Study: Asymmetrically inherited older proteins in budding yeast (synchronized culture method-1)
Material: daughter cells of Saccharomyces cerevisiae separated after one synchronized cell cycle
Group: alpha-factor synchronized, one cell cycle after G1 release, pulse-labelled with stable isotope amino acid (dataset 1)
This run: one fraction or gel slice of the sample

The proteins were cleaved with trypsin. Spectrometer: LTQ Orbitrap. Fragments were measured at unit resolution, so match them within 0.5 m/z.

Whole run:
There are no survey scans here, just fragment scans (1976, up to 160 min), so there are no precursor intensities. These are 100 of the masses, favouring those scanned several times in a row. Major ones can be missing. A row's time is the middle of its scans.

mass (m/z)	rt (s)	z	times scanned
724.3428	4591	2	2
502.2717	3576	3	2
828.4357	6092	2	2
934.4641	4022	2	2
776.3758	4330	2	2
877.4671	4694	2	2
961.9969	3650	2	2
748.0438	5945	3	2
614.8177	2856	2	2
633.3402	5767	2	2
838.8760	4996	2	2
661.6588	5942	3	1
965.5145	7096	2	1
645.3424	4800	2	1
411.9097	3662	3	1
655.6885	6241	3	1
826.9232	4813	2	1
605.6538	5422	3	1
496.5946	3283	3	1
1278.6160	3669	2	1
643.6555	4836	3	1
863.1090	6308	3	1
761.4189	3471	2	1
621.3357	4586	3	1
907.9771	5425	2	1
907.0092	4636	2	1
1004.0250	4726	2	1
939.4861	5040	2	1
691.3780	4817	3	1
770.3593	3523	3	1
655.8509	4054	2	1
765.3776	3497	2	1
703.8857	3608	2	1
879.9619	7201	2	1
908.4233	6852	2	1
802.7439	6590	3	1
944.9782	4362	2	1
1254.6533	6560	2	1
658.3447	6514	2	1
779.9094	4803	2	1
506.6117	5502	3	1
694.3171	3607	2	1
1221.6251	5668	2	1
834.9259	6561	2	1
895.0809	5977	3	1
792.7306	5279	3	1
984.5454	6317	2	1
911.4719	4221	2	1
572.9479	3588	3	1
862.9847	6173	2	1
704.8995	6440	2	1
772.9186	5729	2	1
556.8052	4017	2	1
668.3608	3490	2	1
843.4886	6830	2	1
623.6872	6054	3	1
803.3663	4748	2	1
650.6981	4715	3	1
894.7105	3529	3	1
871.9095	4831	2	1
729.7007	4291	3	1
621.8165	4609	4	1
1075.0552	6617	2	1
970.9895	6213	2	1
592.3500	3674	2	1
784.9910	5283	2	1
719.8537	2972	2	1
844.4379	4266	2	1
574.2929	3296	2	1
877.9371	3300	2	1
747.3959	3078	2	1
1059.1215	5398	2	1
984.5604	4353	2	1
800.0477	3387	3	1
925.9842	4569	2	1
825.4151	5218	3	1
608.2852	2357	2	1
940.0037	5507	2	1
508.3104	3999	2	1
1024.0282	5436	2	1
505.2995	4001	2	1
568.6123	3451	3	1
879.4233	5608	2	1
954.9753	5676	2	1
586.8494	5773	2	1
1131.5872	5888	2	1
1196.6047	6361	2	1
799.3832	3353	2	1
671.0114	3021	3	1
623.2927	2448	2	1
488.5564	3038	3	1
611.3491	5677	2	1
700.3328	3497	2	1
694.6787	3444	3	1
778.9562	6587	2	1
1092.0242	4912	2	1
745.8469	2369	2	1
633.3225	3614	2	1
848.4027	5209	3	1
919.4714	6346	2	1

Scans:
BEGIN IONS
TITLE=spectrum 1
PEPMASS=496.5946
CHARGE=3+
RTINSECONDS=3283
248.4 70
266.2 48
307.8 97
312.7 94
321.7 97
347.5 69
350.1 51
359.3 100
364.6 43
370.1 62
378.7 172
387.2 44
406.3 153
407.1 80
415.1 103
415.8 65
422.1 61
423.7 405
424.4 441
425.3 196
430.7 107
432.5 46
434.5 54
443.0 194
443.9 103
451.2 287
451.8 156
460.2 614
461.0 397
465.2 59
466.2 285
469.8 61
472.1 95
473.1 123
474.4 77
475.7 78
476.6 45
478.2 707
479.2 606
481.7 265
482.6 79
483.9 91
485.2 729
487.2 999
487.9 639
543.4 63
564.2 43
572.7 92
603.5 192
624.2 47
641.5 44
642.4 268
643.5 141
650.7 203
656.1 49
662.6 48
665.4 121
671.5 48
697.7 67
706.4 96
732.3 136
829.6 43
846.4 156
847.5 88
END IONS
Annotated peaks: {"y6": 732.3, "y7 +N": 846.4, "y7 2+": 423.7, "b6": 642.4, "b6 2+": 321.7, "b7 2+ +N": 378.7, "b12 2+": 671.5, "b6-H2O 2+": 312.7, "b6 isotope": 643.5, "y7 isotope": 847.5}
Best candidate: STRPTVNEDDLLK (prob. 99%)

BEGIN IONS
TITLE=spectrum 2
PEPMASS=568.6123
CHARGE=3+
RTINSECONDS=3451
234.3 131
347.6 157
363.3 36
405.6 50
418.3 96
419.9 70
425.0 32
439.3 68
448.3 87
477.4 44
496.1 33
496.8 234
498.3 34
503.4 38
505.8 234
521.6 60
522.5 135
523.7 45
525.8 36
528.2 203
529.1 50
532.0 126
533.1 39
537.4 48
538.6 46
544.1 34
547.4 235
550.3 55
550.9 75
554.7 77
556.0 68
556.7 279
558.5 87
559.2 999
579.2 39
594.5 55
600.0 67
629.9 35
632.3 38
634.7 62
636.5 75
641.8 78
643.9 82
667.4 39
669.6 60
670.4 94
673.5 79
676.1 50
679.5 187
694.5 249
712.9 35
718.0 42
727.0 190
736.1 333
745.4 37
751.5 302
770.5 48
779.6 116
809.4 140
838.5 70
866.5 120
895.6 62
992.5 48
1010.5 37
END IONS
Annotated peaks: {"y2 +SK": 234.3, "y4 +AI": 418.3, "y5 +E": 547.4, "y6 +F": 694.5, "y7 +D": 809.4, "y8 +G": 866.5, "y9 2+ +S": 477.4, "y13 2+": 669.6, "b7": 636.5, "b8 +D": 751.5, "b9 +S": 838.5, "b9 2+": 419.9, "b10 +G": 895.6, "b11 +D": 1010.5, "b11 2+": 505.8, "b13 2+ +FE": 643.9, "b14 2+ +A": 679.5, "b15 2+ +I": 736.1, "b11-H2O": 992.5, "b11-H2O 2+": 496.8, "b14-H2O 2+": 670.4, "b15-H2O 2+": 727.0, "a6": 537.4, "b10 2+ or b5-H2O": 448.3, "b16 2+ or y15-H2O 2+": 779.6}
Best candidate: AGTHVVADSGDFEAISK (prob. 99%)

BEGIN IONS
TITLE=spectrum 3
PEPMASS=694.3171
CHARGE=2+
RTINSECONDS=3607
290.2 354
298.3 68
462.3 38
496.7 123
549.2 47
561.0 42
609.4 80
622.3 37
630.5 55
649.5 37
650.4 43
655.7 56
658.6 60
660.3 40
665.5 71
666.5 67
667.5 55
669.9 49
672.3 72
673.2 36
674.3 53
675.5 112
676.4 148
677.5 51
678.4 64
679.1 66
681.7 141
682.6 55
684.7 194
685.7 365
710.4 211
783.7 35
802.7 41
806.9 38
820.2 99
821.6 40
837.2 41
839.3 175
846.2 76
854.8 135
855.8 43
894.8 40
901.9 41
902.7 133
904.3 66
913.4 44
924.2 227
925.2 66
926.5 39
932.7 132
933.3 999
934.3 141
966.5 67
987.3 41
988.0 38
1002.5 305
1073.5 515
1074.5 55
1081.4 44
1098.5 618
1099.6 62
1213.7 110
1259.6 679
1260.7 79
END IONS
Annotated peaks: {"y2 +DR": 290.2, "y4 +GD": 462.3, "y5 +F": 609.4, "y6 +T": 710.4, "y7 +E": 839.3, "y8 +Y": 1002.5, "y9 +A": 1073.5, "y10 +W": 1259.6, "y10 2+": 630.5, "b4": 549.2, "b5 +E": 678.4, "b7 +TF": 926.5, "b9 +GD": 1098.5, "b10 +D": 1213.7, "b2-NH3": 298.3, "b5-H2O": 660.3, "b8-NH3": 966.5, "a5": 650.4, "precursor-H2O 2+": 685.7, "y9 isotope": 1074.5, "b9 isotope": 1099.6, "y10 isotope": 1260.7}
Best candidate: KWAYETFGDDR (prob. 99%)

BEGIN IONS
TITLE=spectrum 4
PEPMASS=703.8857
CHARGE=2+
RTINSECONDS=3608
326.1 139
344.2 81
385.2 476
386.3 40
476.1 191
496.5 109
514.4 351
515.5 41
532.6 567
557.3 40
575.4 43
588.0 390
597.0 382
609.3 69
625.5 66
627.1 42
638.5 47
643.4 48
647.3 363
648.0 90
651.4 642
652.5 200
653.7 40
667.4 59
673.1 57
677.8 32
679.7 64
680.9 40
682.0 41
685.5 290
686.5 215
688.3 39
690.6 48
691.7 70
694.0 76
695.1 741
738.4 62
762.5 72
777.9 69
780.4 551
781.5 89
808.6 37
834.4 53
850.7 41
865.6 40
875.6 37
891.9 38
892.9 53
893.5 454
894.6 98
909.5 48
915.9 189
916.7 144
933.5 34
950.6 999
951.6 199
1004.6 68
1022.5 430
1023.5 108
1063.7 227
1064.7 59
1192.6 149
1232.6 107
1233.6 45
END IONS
Annotated peaks: {"y3 +PLR": 385.2, "y5 +HE": 651.4, "y6 +E": 780.4, "y7 +L": 893.5, "y8 +G": 950.6, "y8 2+": 476.1, "y9 +L": 1063.7, "y9 2+": 532.6, "y10 +E": 1192.6, "y10 2+": 597.0, "y11 2+ +T": 647.3, "b3 +ITE": 344.2, "b9": 1022.5, "b11 +PL": 1232.6, "y6-H2O": 762.5, "y8-NH3": 933.5, "b3-H2O": 326.1, "b6-H2O": 609.3, "b7-H2O": 738.4, "b9-H2O": 1004.6, "a8": 865.6, "b5-H2O or y4-H2O": 496.5, "y4 or b5": 514.4, "precursor-H2O 2+": 695.1, "y3 isotope": 386.3, "y5 isotope": 652.5, "y6 isotope": 781.5, "y7 isotope": 894.6, "y8 isotope": 951.6, "b9 isotope": 1023.5, "y9 isotope": 1064.7, "b11 isotope": 1233.6}
Best candidate: ITELGLEHEPLR (prob. 99%)

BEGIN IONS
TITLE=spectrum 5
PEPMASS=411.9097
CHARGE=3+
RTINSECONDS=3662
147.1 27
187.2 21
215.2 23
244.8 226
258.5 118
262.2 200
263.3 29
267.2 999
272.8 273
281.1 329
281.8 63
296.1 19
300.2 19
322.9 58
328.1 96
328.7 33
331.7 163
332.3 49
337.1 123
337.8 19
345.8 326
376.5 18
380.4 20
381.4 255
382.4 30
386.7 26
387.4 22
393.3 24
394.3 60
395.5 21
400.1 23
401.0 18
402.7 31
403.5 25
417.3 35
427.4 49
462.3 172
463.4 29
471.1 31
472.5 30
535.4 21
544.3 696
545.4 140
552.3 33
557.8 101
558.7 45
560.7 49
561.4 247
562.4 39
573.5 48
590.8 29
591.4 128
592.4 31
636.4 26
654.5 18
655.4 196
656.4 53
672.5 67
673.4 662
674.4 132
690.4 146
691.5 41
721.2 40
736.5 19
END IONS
Annotated peaks: {"y3 +LDK[Label:13C(6)]": 381.4, "y4 +Y": 544.3, "y5 +E": 673.4, "b4": 462.3, "b5 +V": 561.4, "b5 2+": 281.1, "b6 +E": 690.4, "b6 2+": 345.8, "y5-H2O": 655.4, "y5 2+ or b6-H2O 2+": 337.1, "y3 isotope": 382.4, "b4 isotope": 463.4, "y4 isotope": 545.4, "b5 isotope": 562.4, "y5-H2O isotope": 656.4, "y5 isotope": 674.4, "b6 isotope": 691.5}
Best candidate: LK[Label:13C(6)]DVVEYLDK[Label:13C(6)] (prob. 98%)

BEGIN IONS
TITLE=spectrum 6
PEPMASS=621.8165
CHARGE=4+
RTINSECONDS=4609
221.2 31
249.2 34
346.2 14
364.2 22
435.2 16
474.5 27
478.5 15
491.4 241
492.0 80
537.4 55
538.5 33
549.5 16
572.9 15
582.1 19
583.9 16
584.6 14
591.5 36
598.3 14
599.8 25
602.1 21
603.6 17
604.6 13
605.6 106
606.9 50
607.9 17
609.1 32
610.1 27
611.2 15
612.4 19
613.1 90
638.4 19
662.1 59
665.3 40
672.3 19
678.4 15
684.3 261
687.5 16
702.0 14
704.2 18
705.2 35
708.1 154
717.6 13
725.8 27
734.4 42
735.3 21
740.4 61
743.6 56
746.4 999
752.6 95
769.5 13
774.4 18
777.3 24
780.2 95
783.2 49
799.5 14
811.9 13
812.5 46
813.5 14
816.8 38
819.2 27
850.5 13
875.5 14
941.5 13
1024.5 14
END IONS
Annotated peaks: {"y9 2+": 491.4, "y11 2+ +ID": 605.6, "y13 2+ +QI": 725.8, "y19 3+": 684.3, "y20 3+ +A": 708.1, "y21 3+ +D": 746.4, "b5": 492.0, "b6 +D": 606.9, "b14 2+": 752.6, "b22 3+": 780.2, "b6 isotope": 607.9}
Best candidate: FTDAGDKPTTQIIDMGPHEIGIK (prob. 99%)

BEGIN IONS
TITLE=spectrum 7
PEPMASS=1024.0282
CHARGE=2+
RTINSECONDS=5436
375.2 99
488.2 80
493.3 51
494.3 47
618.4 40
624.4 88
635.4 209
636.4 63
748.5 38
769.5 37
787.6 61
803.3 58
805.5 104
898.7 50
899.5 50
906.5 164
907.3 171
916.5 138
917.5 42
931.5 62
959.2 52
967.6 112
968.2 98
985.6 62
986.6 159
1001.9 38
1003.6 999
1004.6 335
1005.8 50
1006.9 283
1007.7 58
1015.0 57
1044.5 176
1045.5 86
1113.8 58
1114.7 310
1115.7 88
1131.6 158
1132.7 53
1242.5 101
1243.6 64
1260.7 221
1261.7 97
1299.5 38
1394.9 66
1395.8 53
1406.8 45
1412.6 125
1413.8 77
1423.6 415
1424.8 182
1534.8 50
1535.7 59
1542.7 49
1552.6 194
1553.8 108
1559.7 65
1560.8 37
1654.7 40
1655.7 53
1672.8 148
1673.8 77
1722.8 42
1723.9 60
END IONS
Annotated peaks: {"y3 +NNK": 375.2, "y4 +I": 488.2, "y5 +F": 635.4, "y6 +L": 748.5, "y7 +G": 805.5, "y8 +T": 906.5, "y9 +P": 1003.6, "y10 +Q": 1131.6, "y11 +E": 1260.7, "y12 +Y": 1423.6, "y13 +E": 1552.6, "y15 +GL": 1722.8, "y17 2+ +PN": 967.6, "b6": 624.4, "b8 +YE": 916.5, "b9 +Q": 1044.5, "b11 +PT": 1242.5, "b12 +G": 1299.5, "b13 +L": 1412.6, "b14 +F": 1559.7, "b15 +I": 1672.8, "y5-NH3": 618.4, "y9-H2O": 985.6, "y9-H2O 2+": 493.3, "y12-NH3": 1406.8, "y13-H2O": 1534.8, "y13-NH3": 1535.7, "b7-H2O": 769.5, "b14-NH3": 1542.7, "b15-NH3": 1655.7, "precursor-H2O 2+": 1015.0, "y5 isotope": 636.4, "b8 isotope": 917.5, "y9 isotope": 1004.6, "b9 isotope": 1045.5, "y10 isotope": 1132.7, "y11 isotope": 1261.7, "y12 isotope": 1424.8, "y13 isotope": 1553.8, "b14 isotope": 1560.8, "b15 isotope": 1673.8}
Best candidate: LPNGLEYEQPTGLFINNK (prob. 99%)

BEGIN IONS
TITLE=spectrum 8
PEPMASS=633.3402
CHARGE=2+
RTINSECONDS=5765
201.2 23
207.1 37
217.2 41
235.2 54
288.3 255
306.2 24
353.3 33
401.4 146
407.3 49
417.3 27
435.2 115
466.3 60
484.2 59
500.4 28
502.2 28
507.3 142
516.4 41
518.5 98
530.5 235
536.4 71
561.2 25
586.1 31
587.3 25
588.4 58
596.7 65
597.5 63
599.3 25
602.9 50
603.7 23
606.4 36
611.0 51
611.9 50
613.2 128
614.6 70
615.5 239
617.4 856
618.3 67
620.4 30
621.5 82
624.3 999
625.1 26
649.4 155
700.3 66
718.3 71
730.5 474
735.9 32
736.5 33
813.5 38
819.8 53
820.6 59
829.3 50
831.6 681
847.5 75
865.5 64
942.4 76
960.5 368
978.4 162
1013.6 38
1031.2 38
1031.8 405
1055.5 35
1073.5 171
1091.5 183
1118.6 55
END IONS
Annotated peaks: {"y2 +IR": 288.3, "y3 +L": 401.4, "y4 +E": 530.5, "y5 +S": 617.4, "y6 +L": 730.5, "y7 +T": 831.6, "y8 +E": 960.5, "y9 +A": 1031.8, "y9 2+": 516.4, "y10 +S": 1118.6, "b2 +FS": 235.2, "b3 +A": 306.2, "b4 +E": 435.2, "b5 +T": 536.4, "b6 +L": 649.4, "b7 +S": 736.5, "b8 +E": 865.5, "y7-H2O": 813.5, "y9-H2O": 1013.6, "y9-H2O 2+": 507.3, "b2-H2O": 217.2, "b4-H2O": 417.3, "b7-H2O": 718.3, "b8-H2O": 847.5, "b10-H2O": 1073.5, "a4": 407.3, "a6": 621.5, "precursor-H2O 2+": 624.3, "y5 isotope": 618.3}
Best candidate: FSAETLSELIR (prob. 99%)

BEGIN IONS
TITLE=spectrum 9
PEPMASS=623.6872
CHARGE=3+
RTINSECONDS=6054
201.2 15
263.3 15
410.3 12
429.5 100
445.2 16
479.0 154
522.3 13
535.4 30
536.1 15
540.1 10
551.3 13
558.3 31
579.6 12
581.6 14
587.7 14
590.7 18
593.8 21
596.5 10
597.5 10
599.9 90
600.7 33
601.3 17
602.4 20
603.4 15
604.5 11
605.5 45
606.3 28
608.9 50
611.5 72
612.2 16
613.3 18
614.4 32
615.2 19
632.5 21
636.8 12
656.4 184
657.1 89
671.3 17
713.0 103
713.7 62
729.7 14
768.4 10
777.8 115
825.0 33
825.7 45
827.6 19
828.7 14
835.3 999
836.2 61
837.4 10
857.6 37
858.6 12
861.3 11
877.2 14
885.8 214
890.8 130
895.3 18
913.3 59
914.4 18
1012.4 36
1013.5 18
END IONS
Annotated peaks: {"y5": 632.5, "y7 +PK": 857.6, "y7 2+": 429.5, "y8 2+ +V": 479.0, "y10 2+ +EL": 599.9, "y11 2+ +L": 656.4, "y12 2+ +I": 713.0, "y13 2+ +E": 777.8, "y14 2+ +D": 835.3, "y15 2+ +T": 885.8, "b5": 558.3, "b8 +LEL": 913.3, "b9 +V": 1012.4, "y5-H2O": 614.4, "y7 isotope": 858.6, "b8 isotope": 914.4, "b9 isotope": 1013.5}
Best candidate: VTDEILELVPKPNVFR (prob. 99%)

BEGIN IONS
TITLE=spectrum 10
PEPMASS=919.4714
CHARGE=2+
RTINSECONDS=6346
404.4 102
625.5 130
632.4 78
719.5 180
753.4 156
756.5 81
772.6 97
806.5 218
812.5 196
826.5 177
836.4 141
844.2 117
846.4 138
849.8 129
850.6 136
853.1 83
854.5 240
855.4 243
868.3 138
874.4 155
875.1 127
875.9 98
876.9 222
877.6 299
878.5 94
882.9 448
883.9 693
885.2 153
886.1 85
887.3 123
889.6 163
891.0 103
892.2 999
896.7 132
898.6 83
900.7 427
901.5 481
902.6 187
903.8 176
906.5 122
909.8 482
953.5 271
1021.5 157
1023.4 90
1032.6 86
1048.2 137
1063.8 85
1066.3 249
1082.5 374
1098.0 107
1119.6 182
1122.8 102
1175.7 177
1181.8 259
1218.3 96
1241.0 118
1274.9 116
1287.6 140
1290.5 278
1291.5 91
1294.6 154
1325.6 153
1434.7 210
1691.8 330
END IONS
Annotated peaks: {"y4": 404.4, "y6 +VE": 632.4, "y7 +S": 719.5, "y8 +S": 806.5, "y9 +F": 953.5, "y10 +E": 1082.5, "y11 +V": 1181.8, "y12 +L": 1294.6, "b7": 756.5, "b9 +EF": 1032.6, "b10 +S": 1119.6, "b13 +SVE": 1434.7, "b16 +SAV": 1691.8, "b12-H2O": 1287.6}
Best candidate: NLNMALVEFSSVESAVK (prob. 99%)

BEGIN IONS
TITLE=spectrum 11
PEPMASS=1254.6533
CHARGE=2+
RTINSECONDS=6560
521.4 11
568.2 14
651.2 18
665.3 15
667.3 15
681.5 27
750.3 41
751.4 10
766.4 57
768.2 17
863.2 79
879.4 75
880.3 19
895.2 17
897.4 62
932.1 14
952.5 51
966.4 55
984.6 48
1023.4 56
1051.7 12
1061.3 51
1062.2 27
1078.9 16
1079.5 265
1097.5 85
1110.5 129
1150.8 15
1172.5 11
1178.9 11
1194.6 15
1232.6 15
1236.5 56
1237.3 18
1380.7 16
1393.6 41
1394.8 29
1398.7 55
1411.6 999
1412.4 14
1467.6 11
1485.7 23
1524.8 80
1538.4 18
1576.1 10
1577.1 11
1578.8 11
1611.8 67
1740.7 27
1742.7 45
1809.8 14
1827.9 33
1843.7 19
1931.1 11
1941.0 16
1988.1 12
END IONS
Annotated peaks: {"y6": 665.3, "y7 +T": 766.4, "y9 +GE": 952.5, "y10 +A": 1023.4, "y11 +S": 1110.5, "y14 +PGF": 1411.6, "y15 +L": 1524.8, "y16 +S": 1611.8, "y17 +E": 1740.7, "y18 +S": 1827.9, "b7": 681.5, "b9 +SE": 897.4, "b10 +S": 984.6, "b11 +L": 1097.5, "b14 +PGF": 1398.7, "b15 +S": 1485.7, "y14-H2O": 1393.6, "b8-H2O": 750.3, "b9-H2O": 879.4, "b10-H2O": 966.4, "b11-H2O": 1079.5, "b14-H2O": 1380.7, "b9-H2O isotope": 880.3, "y14-H2O isotope": 1394.8}
Best candidate: AINAVVISESLPGFSAGETSGFLNK (prob. 99%)

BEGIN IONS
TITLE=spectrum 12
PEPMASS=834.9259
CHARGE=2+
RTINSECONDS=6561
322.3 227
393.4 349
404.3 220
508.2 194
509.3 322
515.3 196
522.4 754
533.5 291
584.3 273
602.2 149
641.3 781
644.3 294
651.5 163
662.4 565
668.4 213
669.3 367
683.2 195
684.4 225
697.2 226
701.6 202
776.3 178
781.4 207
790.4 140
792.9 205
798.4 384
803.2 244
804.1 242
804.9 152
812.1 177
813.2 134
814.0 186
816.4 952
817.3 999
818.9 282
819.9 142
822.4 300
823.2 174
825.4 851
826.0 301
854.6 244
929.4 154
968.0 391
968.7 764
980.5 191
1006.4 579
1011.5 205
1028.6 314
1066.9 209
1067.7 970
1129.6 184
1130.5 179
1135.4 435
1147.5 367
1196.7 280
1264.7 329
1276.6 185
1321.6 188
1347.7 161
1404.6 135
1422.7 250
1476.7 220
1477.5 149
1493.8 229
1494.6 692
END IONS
Annotated peaks: {"y5": 641.3, "y7 +NV": 854.6, "y8 +N": 968.7, "y9 +V": 1067.7, "y10 +E": 1196.7, "b5": 602.2, "b8 +VNN": 929.4, "b9 +V": 1028.6, "b5-H2O": 584.3, "b6-NH3": 684.4, "b7-NH3": 798.4, "b9-NH3": 1011.5, "precursor-H2O 2+": 826.0}
Best candidate: AWNTEVNNVLEAFR[Label:13C(6)] (prob. 90%)

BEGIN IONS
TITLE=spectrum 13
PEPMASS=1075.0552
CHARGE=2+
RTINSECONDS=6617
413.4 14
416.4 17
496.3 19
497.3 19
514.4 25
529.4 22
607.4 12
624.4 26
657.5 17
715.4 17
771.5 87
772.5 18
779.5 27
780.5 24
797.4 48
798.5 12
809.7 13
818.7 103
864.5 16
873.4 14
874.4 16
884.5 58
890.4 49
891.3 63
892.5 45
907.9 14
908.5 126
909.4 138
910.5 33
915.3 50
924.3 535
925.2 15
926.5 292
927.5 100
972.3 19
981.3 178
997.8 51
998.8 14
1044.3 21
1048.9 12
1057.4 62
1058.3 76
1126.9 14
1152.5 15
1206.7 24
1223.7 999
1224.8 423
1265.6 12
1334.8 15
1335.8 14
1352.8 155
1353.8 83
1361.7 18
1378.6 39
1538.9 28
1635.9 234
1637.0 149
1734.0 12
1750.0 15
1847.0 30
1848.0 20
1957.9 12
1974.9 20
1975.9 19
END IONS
Annotated peaks: {"y4": 529.4, "y5 +Q": 657.5, "y6 +N": 771.5, "y7 +L": 884.5, "y8 +L": 997.8, "y10 +PE": 1223.7, "y11 +E": 1352.8, "y12 +W": 1538.9, "y13 +P": 1635.9, "y13 2+": 818.7, "y15 2+ +PN": 924.3, "y16 2+ +N": 981.3, "b5": 514.4, "b7 +PW": 797.4, "b8 +E": 926.5, "b10 +PE": 1152.5, "b11 +L": 1265.6, "b12 +L": 1378.6, "y10-NH3": 1206.7, "y11-H2O": 1334.8, "b5-H2O": 496.3, "b7-H2O": 779.5, "b8-H2O": 908.5, "b8-NH3": 909.4, "y6 isotope": 772.5, "b7 isotope": 798.5, "b8-NH3 isotope": 910.5, "b8 isotope": 927.5, "y8 isotope": 998.8, "y10 isotope": 1224.8, "y11 isotope": 1353.8, "y13 isotope": 1637.0}
Best candidate: TSNPNPWEPELLNQLIQR (prob. 99%)

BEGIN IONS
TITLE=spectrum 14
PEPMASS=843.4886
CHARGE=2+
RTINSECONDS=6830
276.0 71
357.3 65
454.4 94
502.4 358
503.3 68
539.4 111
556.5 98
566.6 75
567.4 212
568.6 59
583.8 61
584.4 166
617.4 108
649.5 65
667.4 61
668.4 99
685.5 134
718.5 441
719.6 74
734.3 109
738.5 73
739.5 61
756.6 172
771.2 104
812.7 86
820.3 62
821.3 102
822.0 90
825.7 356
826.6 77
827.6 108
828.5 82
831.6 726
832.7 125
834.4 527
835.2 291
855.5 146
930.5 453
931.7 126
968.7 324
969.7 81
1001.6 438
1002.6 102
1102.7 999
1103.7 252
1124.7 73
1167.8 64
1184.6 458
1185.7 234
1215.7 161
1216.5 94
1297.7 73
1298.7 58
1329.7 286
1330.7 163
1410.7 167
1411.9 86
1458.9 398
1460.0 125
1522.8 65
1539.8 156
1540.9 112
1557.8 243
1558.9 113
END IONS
Annotated peaks: {"y2 +EK": 276.0, "y4 +LL": 502.4, "y5 +D": 617.4, "y6 +T": 718.5, "y7 +I": 831.6, "y8 +V": 930.5, "y9 +A": 1001.6, "y10 +T": 1102.7, "y11 +L": 1215.7, "y12 +N": 1329.7, "y13 +E": 1458.9, "y14 +V": 1557.8, "b3 +KVE": 357.3, "b5 +NL": 584.4, "b6 +T": 685.5, "b7 +A": 756.6, "b8 +V": 855.5, "b9 +I": 968.7, "b11 +TD": 1184.6, "b12 +L": 1297.7, "b12 2+": 649.5, "b13 +L": 1410.7, "b14 +E": 1539.8, "b4-NH3": 454.4, "b5-NH3": 567.4, "b6-H2O": 667.4, "b6-NH3": 668.4, "b7-H2O": 738.5, "b11-NH3": 1167.8, "b14-NH3": 1522.8, "precursor-H2O 2+": 834.4, "y4 isotope": 503.3, "b5-NH3 isotope": 568.6, "y6 isotope": 719.6, "y7 isotope": 832.7, "y8 isotope": 931.7, "b9 isotope": 969.7, "y9 isotope": 1002.6, "y10 isotope": 1103.7, "b11 isotope": 1185.7, "y11 isotope": 1216.5, "b12 isotope": 1298.7, "y12 isotope": 1330.7, "b13 isotope": 1411.9, "y13 isotope": 1460.0, "b14 isotope": 1540.9, "y14 isotope": 1558.9}
Best candidate: KVENLTAVITDLLEK (prob. 99%)

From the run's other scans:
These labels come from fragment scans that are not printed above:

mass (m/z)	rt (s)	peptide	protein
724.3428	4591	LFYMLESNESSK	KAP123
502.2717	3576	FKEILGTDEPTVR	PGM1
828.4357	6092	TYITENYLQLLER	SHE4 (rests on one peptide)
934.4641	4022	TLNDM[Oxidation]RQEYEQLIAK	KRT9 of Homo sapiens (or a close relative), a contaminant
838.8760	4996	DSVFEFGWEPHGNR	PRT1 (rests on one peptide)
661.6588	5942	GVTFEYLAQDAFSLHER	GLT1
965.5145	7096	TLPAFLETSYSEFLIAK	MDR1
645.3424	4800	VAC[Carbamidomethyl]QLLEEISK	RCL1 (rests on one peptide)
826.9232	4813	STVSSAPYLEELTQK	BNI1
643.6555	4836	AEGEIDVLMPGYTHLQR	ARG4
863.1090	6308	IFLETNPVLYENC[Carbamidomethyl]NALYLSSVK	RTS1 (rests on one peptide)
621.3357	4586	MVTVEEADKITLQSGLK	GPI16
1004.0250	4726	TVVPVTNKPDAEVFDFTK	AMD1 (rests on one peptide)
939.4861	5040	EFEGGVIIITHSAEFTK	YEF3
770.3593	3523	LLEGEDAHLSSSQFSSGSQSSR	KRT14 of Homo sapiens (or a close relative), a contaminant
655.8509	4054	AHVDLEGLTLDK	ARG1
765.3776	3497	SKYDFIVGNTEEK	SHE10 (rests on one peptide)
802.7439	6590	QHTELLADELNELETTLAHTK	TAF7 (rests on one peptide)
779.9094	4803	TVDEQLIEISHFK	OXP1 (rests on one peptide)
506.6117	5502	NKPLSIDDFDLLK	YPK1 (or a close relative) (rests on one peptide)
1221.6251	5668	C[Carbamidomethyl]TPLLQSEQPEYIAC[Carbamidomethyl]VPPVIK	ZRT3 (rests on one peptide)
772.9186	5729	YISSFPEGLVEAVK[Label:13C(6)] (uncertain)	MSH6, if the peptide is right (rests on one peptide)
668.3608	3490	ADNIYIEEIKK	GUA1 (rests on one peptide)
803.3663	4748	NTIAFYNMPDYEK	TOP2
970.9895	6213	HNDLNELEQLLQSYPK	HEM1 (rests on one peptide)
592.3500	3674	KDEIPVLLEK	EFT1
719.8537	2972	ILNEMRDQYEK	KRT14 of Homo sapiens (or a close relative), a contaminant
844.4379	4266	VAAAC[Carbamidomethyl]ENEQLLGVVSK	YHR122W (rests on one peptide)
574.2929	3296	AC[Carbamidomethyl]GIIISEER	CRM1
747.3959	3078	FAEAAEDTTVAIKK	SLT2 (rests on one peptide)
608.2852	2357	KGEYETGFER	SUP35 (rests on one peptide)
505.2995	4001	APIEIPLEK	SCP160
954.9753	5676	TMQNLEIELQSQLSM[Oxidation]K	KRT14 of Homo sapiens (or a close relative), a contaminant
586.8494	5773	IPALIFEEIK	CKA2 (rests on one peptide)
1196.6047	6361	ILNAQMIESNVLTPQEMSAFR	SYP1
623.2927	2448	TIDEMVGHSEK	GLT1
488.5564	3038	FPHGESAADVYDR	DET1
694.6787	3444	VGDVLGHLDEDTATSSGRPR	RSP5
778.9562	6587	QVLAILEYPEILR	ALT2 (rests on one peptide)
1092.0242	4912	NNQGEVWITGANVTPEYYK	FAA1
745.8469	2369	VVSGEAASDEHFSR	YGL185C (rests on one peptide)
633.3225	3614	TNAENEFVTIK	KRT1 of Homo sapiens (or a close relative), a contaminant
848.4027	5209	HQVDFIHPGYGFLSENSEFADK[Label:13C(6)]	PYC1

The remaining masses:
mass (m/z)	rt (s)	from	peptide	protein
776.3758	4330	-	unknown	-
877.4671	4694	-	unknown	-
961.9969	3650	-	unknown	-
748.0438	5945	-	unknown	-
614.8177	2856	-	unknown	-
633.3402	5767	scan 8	FSAETLSELIR	FAS1
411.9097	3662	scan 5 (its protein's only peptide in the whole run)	LK[Label:13C(6)]DVVEYLDK[Label:13C(6)]	RPN8 (rests on one peptide)
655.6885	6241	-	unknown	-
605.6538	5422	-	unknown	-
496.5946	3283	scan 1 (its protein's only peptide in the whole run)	STRPTVNEDDLLK	VPS4 (rests on one peptide)
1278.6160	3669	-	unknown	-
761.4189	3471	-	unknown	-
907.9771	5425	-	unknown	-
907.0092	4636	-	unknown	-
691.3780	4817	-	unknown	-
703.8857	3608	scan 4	ITELGLEHEPLR	YDL124W
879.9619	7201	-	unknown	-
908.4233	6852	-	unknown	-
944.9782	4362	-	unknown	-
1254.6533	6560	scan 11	AINAVVISESLPGFSAGETSGFLNK	MYO2
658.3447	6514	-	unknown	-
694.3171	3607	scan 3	KWAYETFGDDR	ACC1
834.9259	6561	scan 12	AWNTEVNNVLEAFR[Label:13C(6)]	ERO1
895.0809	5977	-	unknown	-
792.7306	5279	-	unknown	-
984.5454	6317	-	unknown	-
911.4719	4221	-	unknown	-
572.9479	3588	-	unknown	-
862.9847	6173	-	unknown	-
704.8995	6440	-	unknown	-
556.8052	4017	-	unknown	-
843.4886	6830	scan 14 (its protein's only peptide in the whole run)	KVENLTAVITDLLEK	YVC1 (rests on one peptide)
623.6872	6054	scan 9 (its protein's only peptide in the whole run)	VTDEILELVPKPNVFR	PAP1 (rests on one peptide)
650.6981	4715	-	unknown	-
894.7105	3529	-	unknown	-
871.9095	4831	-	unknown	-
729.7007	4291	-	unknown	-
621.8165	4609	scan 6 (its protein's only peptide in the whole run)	FTDAGDKPTTQIIDMGPHEIGIK	ATG19 (rests on one peptide)
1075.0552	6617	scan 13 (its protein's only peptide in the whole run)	TSNPNPWEPELLNQLIQR	KTI12 (rests on one peptide)
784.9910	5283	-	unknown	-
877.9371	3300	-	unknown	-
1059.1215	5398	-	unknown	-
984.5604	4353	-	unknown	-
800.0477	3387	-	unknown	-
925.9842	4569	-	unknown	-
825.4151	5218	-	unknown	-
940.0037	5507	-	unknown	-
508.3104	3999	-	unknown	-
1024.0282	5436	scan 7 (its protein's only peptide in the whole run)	LPNGLEYEQPTGLFINNK	ALD4 (rests on one peptide)
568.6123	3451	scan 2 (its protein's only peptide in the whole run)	AGTHVVADSGDFEAISK	NQM1 (rests on one peptide)
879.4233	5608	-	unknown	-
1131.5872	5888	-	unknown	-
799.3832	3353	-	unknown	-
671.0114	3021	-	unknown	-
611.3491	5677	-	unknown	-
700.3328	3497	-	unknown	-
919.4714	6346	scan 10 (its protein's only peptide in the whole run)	NLNMALVEFSSVESAVK	JSN1 (rests on one peptide)

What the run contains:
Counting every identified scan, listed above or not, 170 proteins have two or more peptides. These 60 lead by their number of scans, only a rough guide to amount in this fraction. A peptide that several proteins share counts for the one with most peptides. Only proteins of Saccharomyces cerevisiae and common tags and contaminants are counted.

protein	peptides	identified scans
Glyceraldehyde-3-phosphate dehydrogenase 3 (TDH3, P00359)	5	64
Alcohol dehydrogenase 1 (ADH1, P00330)	2	40
Elongation factor 3A (YEF3, P16521)	5	17
Actin (ACT1, P60010)	3	15
Elongation factor 1-alpha (TEF1, P02994)	3	11
Fatty acid synthase subunit beta (FAS1, P07149)	5	10
Keratin, type I cytoskeletal 9 (KRT9, P35527, Homo sapiens), a common contaminant	3	10
Valine--tRNA ligase, mitochondrial (VAS1, P07806)	6	9
Keratin, type I cytoskeletal 14 (KRT14, P02533, Homo sapiens), a common contaminant	6	9
Fatty acid synthase subunit alpha (FAS2, P19097)	5	9
Alanine--tRNA ligase, mitochondrial (ALA1, P40825)	5	9
Serine--tRNA ligase, cytoplasmic (SES1, P07284)	4	8
ATP-dependent RNA helicase eIF4A (TIF1, P10081)	3	8
Acetyl-CoA carboxylase (ACC1, Q00955)	6	7
Heat shock protein SSA2 (SSA2, P10592)	5	7
Small ribosomal subunit protein uS8A (RPS22A, P0C0W1) (or a close relative)	3	7
Inosine-5'-monophosphate dehydrogenase 3 (IMD3, P50095)	2	7
Long-chain-fatty-acid--CoA ligase 1 (FAA1, P30624)	4	6
Glutamine--fructose-6-phosphate aminotransferase [isomerizing] (GFA1, P14742)	4	6
S-adenosylmethionine synthase 2 (SAM2, P19358)	3	6
Obg-like ATPase 1 (OLA1, P38219)	2	6
Rab GDP-dissociation inhibitor (GDI1, P39958)	2	6
Ketol-acid reductoisomerase, mitochondrial (ILV5, P06168)	2	6
Elongation factor 2 (EFT1, P32324)	4	5
Pyruvate decarboxylase isozyme 1 (PDC1, P06169)	4	5
Keratin, type II cytoskeletal 1 (KRT1, P04264, Homo sapiens), a common contaminant	4	5
Phenylalanine--tRNA ligase beta subunit (FRS1, P15624)	3	5
Mitochondrial protein import protein MAS5 (YDJ1, P25491)	2	5
Glucose-6-phosphate isomerase (PGI1, P12709)	2	5
Large ribosomal subunit protein uL22A (RPL17A, P05740) (or a close relative)	2	5
6-phosphogluconate dehydrogenase, decarboxylating 1 (GND1, P38720)	3	4
DNA-directed RNA polymerase I subunit RPA190 (RPA190, P10964)	3	4
Ribosome-associated molecular chaperone SSB2 (SSB2, P40150) (or a close relative)	3	4
Peptidyl-prolyl cis-trans isomerase D (CPR5, P35176)	3	4
Coatomer subunit gamma (SEC21, P32074)	3	4
Intracellular protein transport protein USO1 (USO1, P25386)	3	4
Heat shock protein STI1 (STI1, P15705)	3	4
Import motor subunit, mitochondrial (SSC1, P0CS90)	3	4
Pre-mRNA-splicing factor ATP-dependent RNA helicase PRP43 (PRP43, P53131)	3	4
Keratin, type I cytoskeletal 10 (KRT10, P13645, Homo sapiens), a common contaminant	3	4
3-isopropylmalate dehydratase (LEU1, P07264)	2	4
ATP-dependent RNA helicase MAK5 (MAK5, P38112)	2	4
Triosephosphate isomerase (TPI1, P00942)	2	4
Heat shock protein homolog SSE1 (SSE1, P32589)	2	4
Importin subunit beta-4 (KAP123, P40069)	2	4
Vacuolar protein sorting-associated protein 1 (VPS1, P21576)	2	4
Putative proline--tRNA ligase YHR020W (YHR020W, P38708)	2	4
C-1-tetrahydrofolate synthase, cytoplasmic (ADE3, P07245)	2	4
Dihydroxy-acid dehydratase, mitochondrial (ILV3, P39522)	2	4
Large ribosomal subunit protein uL3 (RPL3, P14126)	2	4
Mannose-1-phosphate guanyltransferase (PSA1, P41940)	2	4
Eukaryotic translation initiation factor 2 subunit gamma (GCD11, P32481)	2	4
Cystathionine gamma-lyase (CYS3, P31373)	2	4
ADP-ribosylation factor GTPase-activating protein GCS1 (GCS1, P35197)	3	3
Endoplasmic reticulum chaperone BiP (KAR2, P16474)	3	3
eIF-2-alpha kinase activator GCN1 (GCN1, P33892)	3	3
T-complex protein 1 subunit delta (CCT4, P39078)	3	3
IML2-like protein YKR018C (YKR018C, P36114) (or a close relative)	3	3
Protein transport protein SEC23 (SEC23, P15303)	3	3
Histidine biosynthesis trifunctional protein (HIS4, P00815)	3	3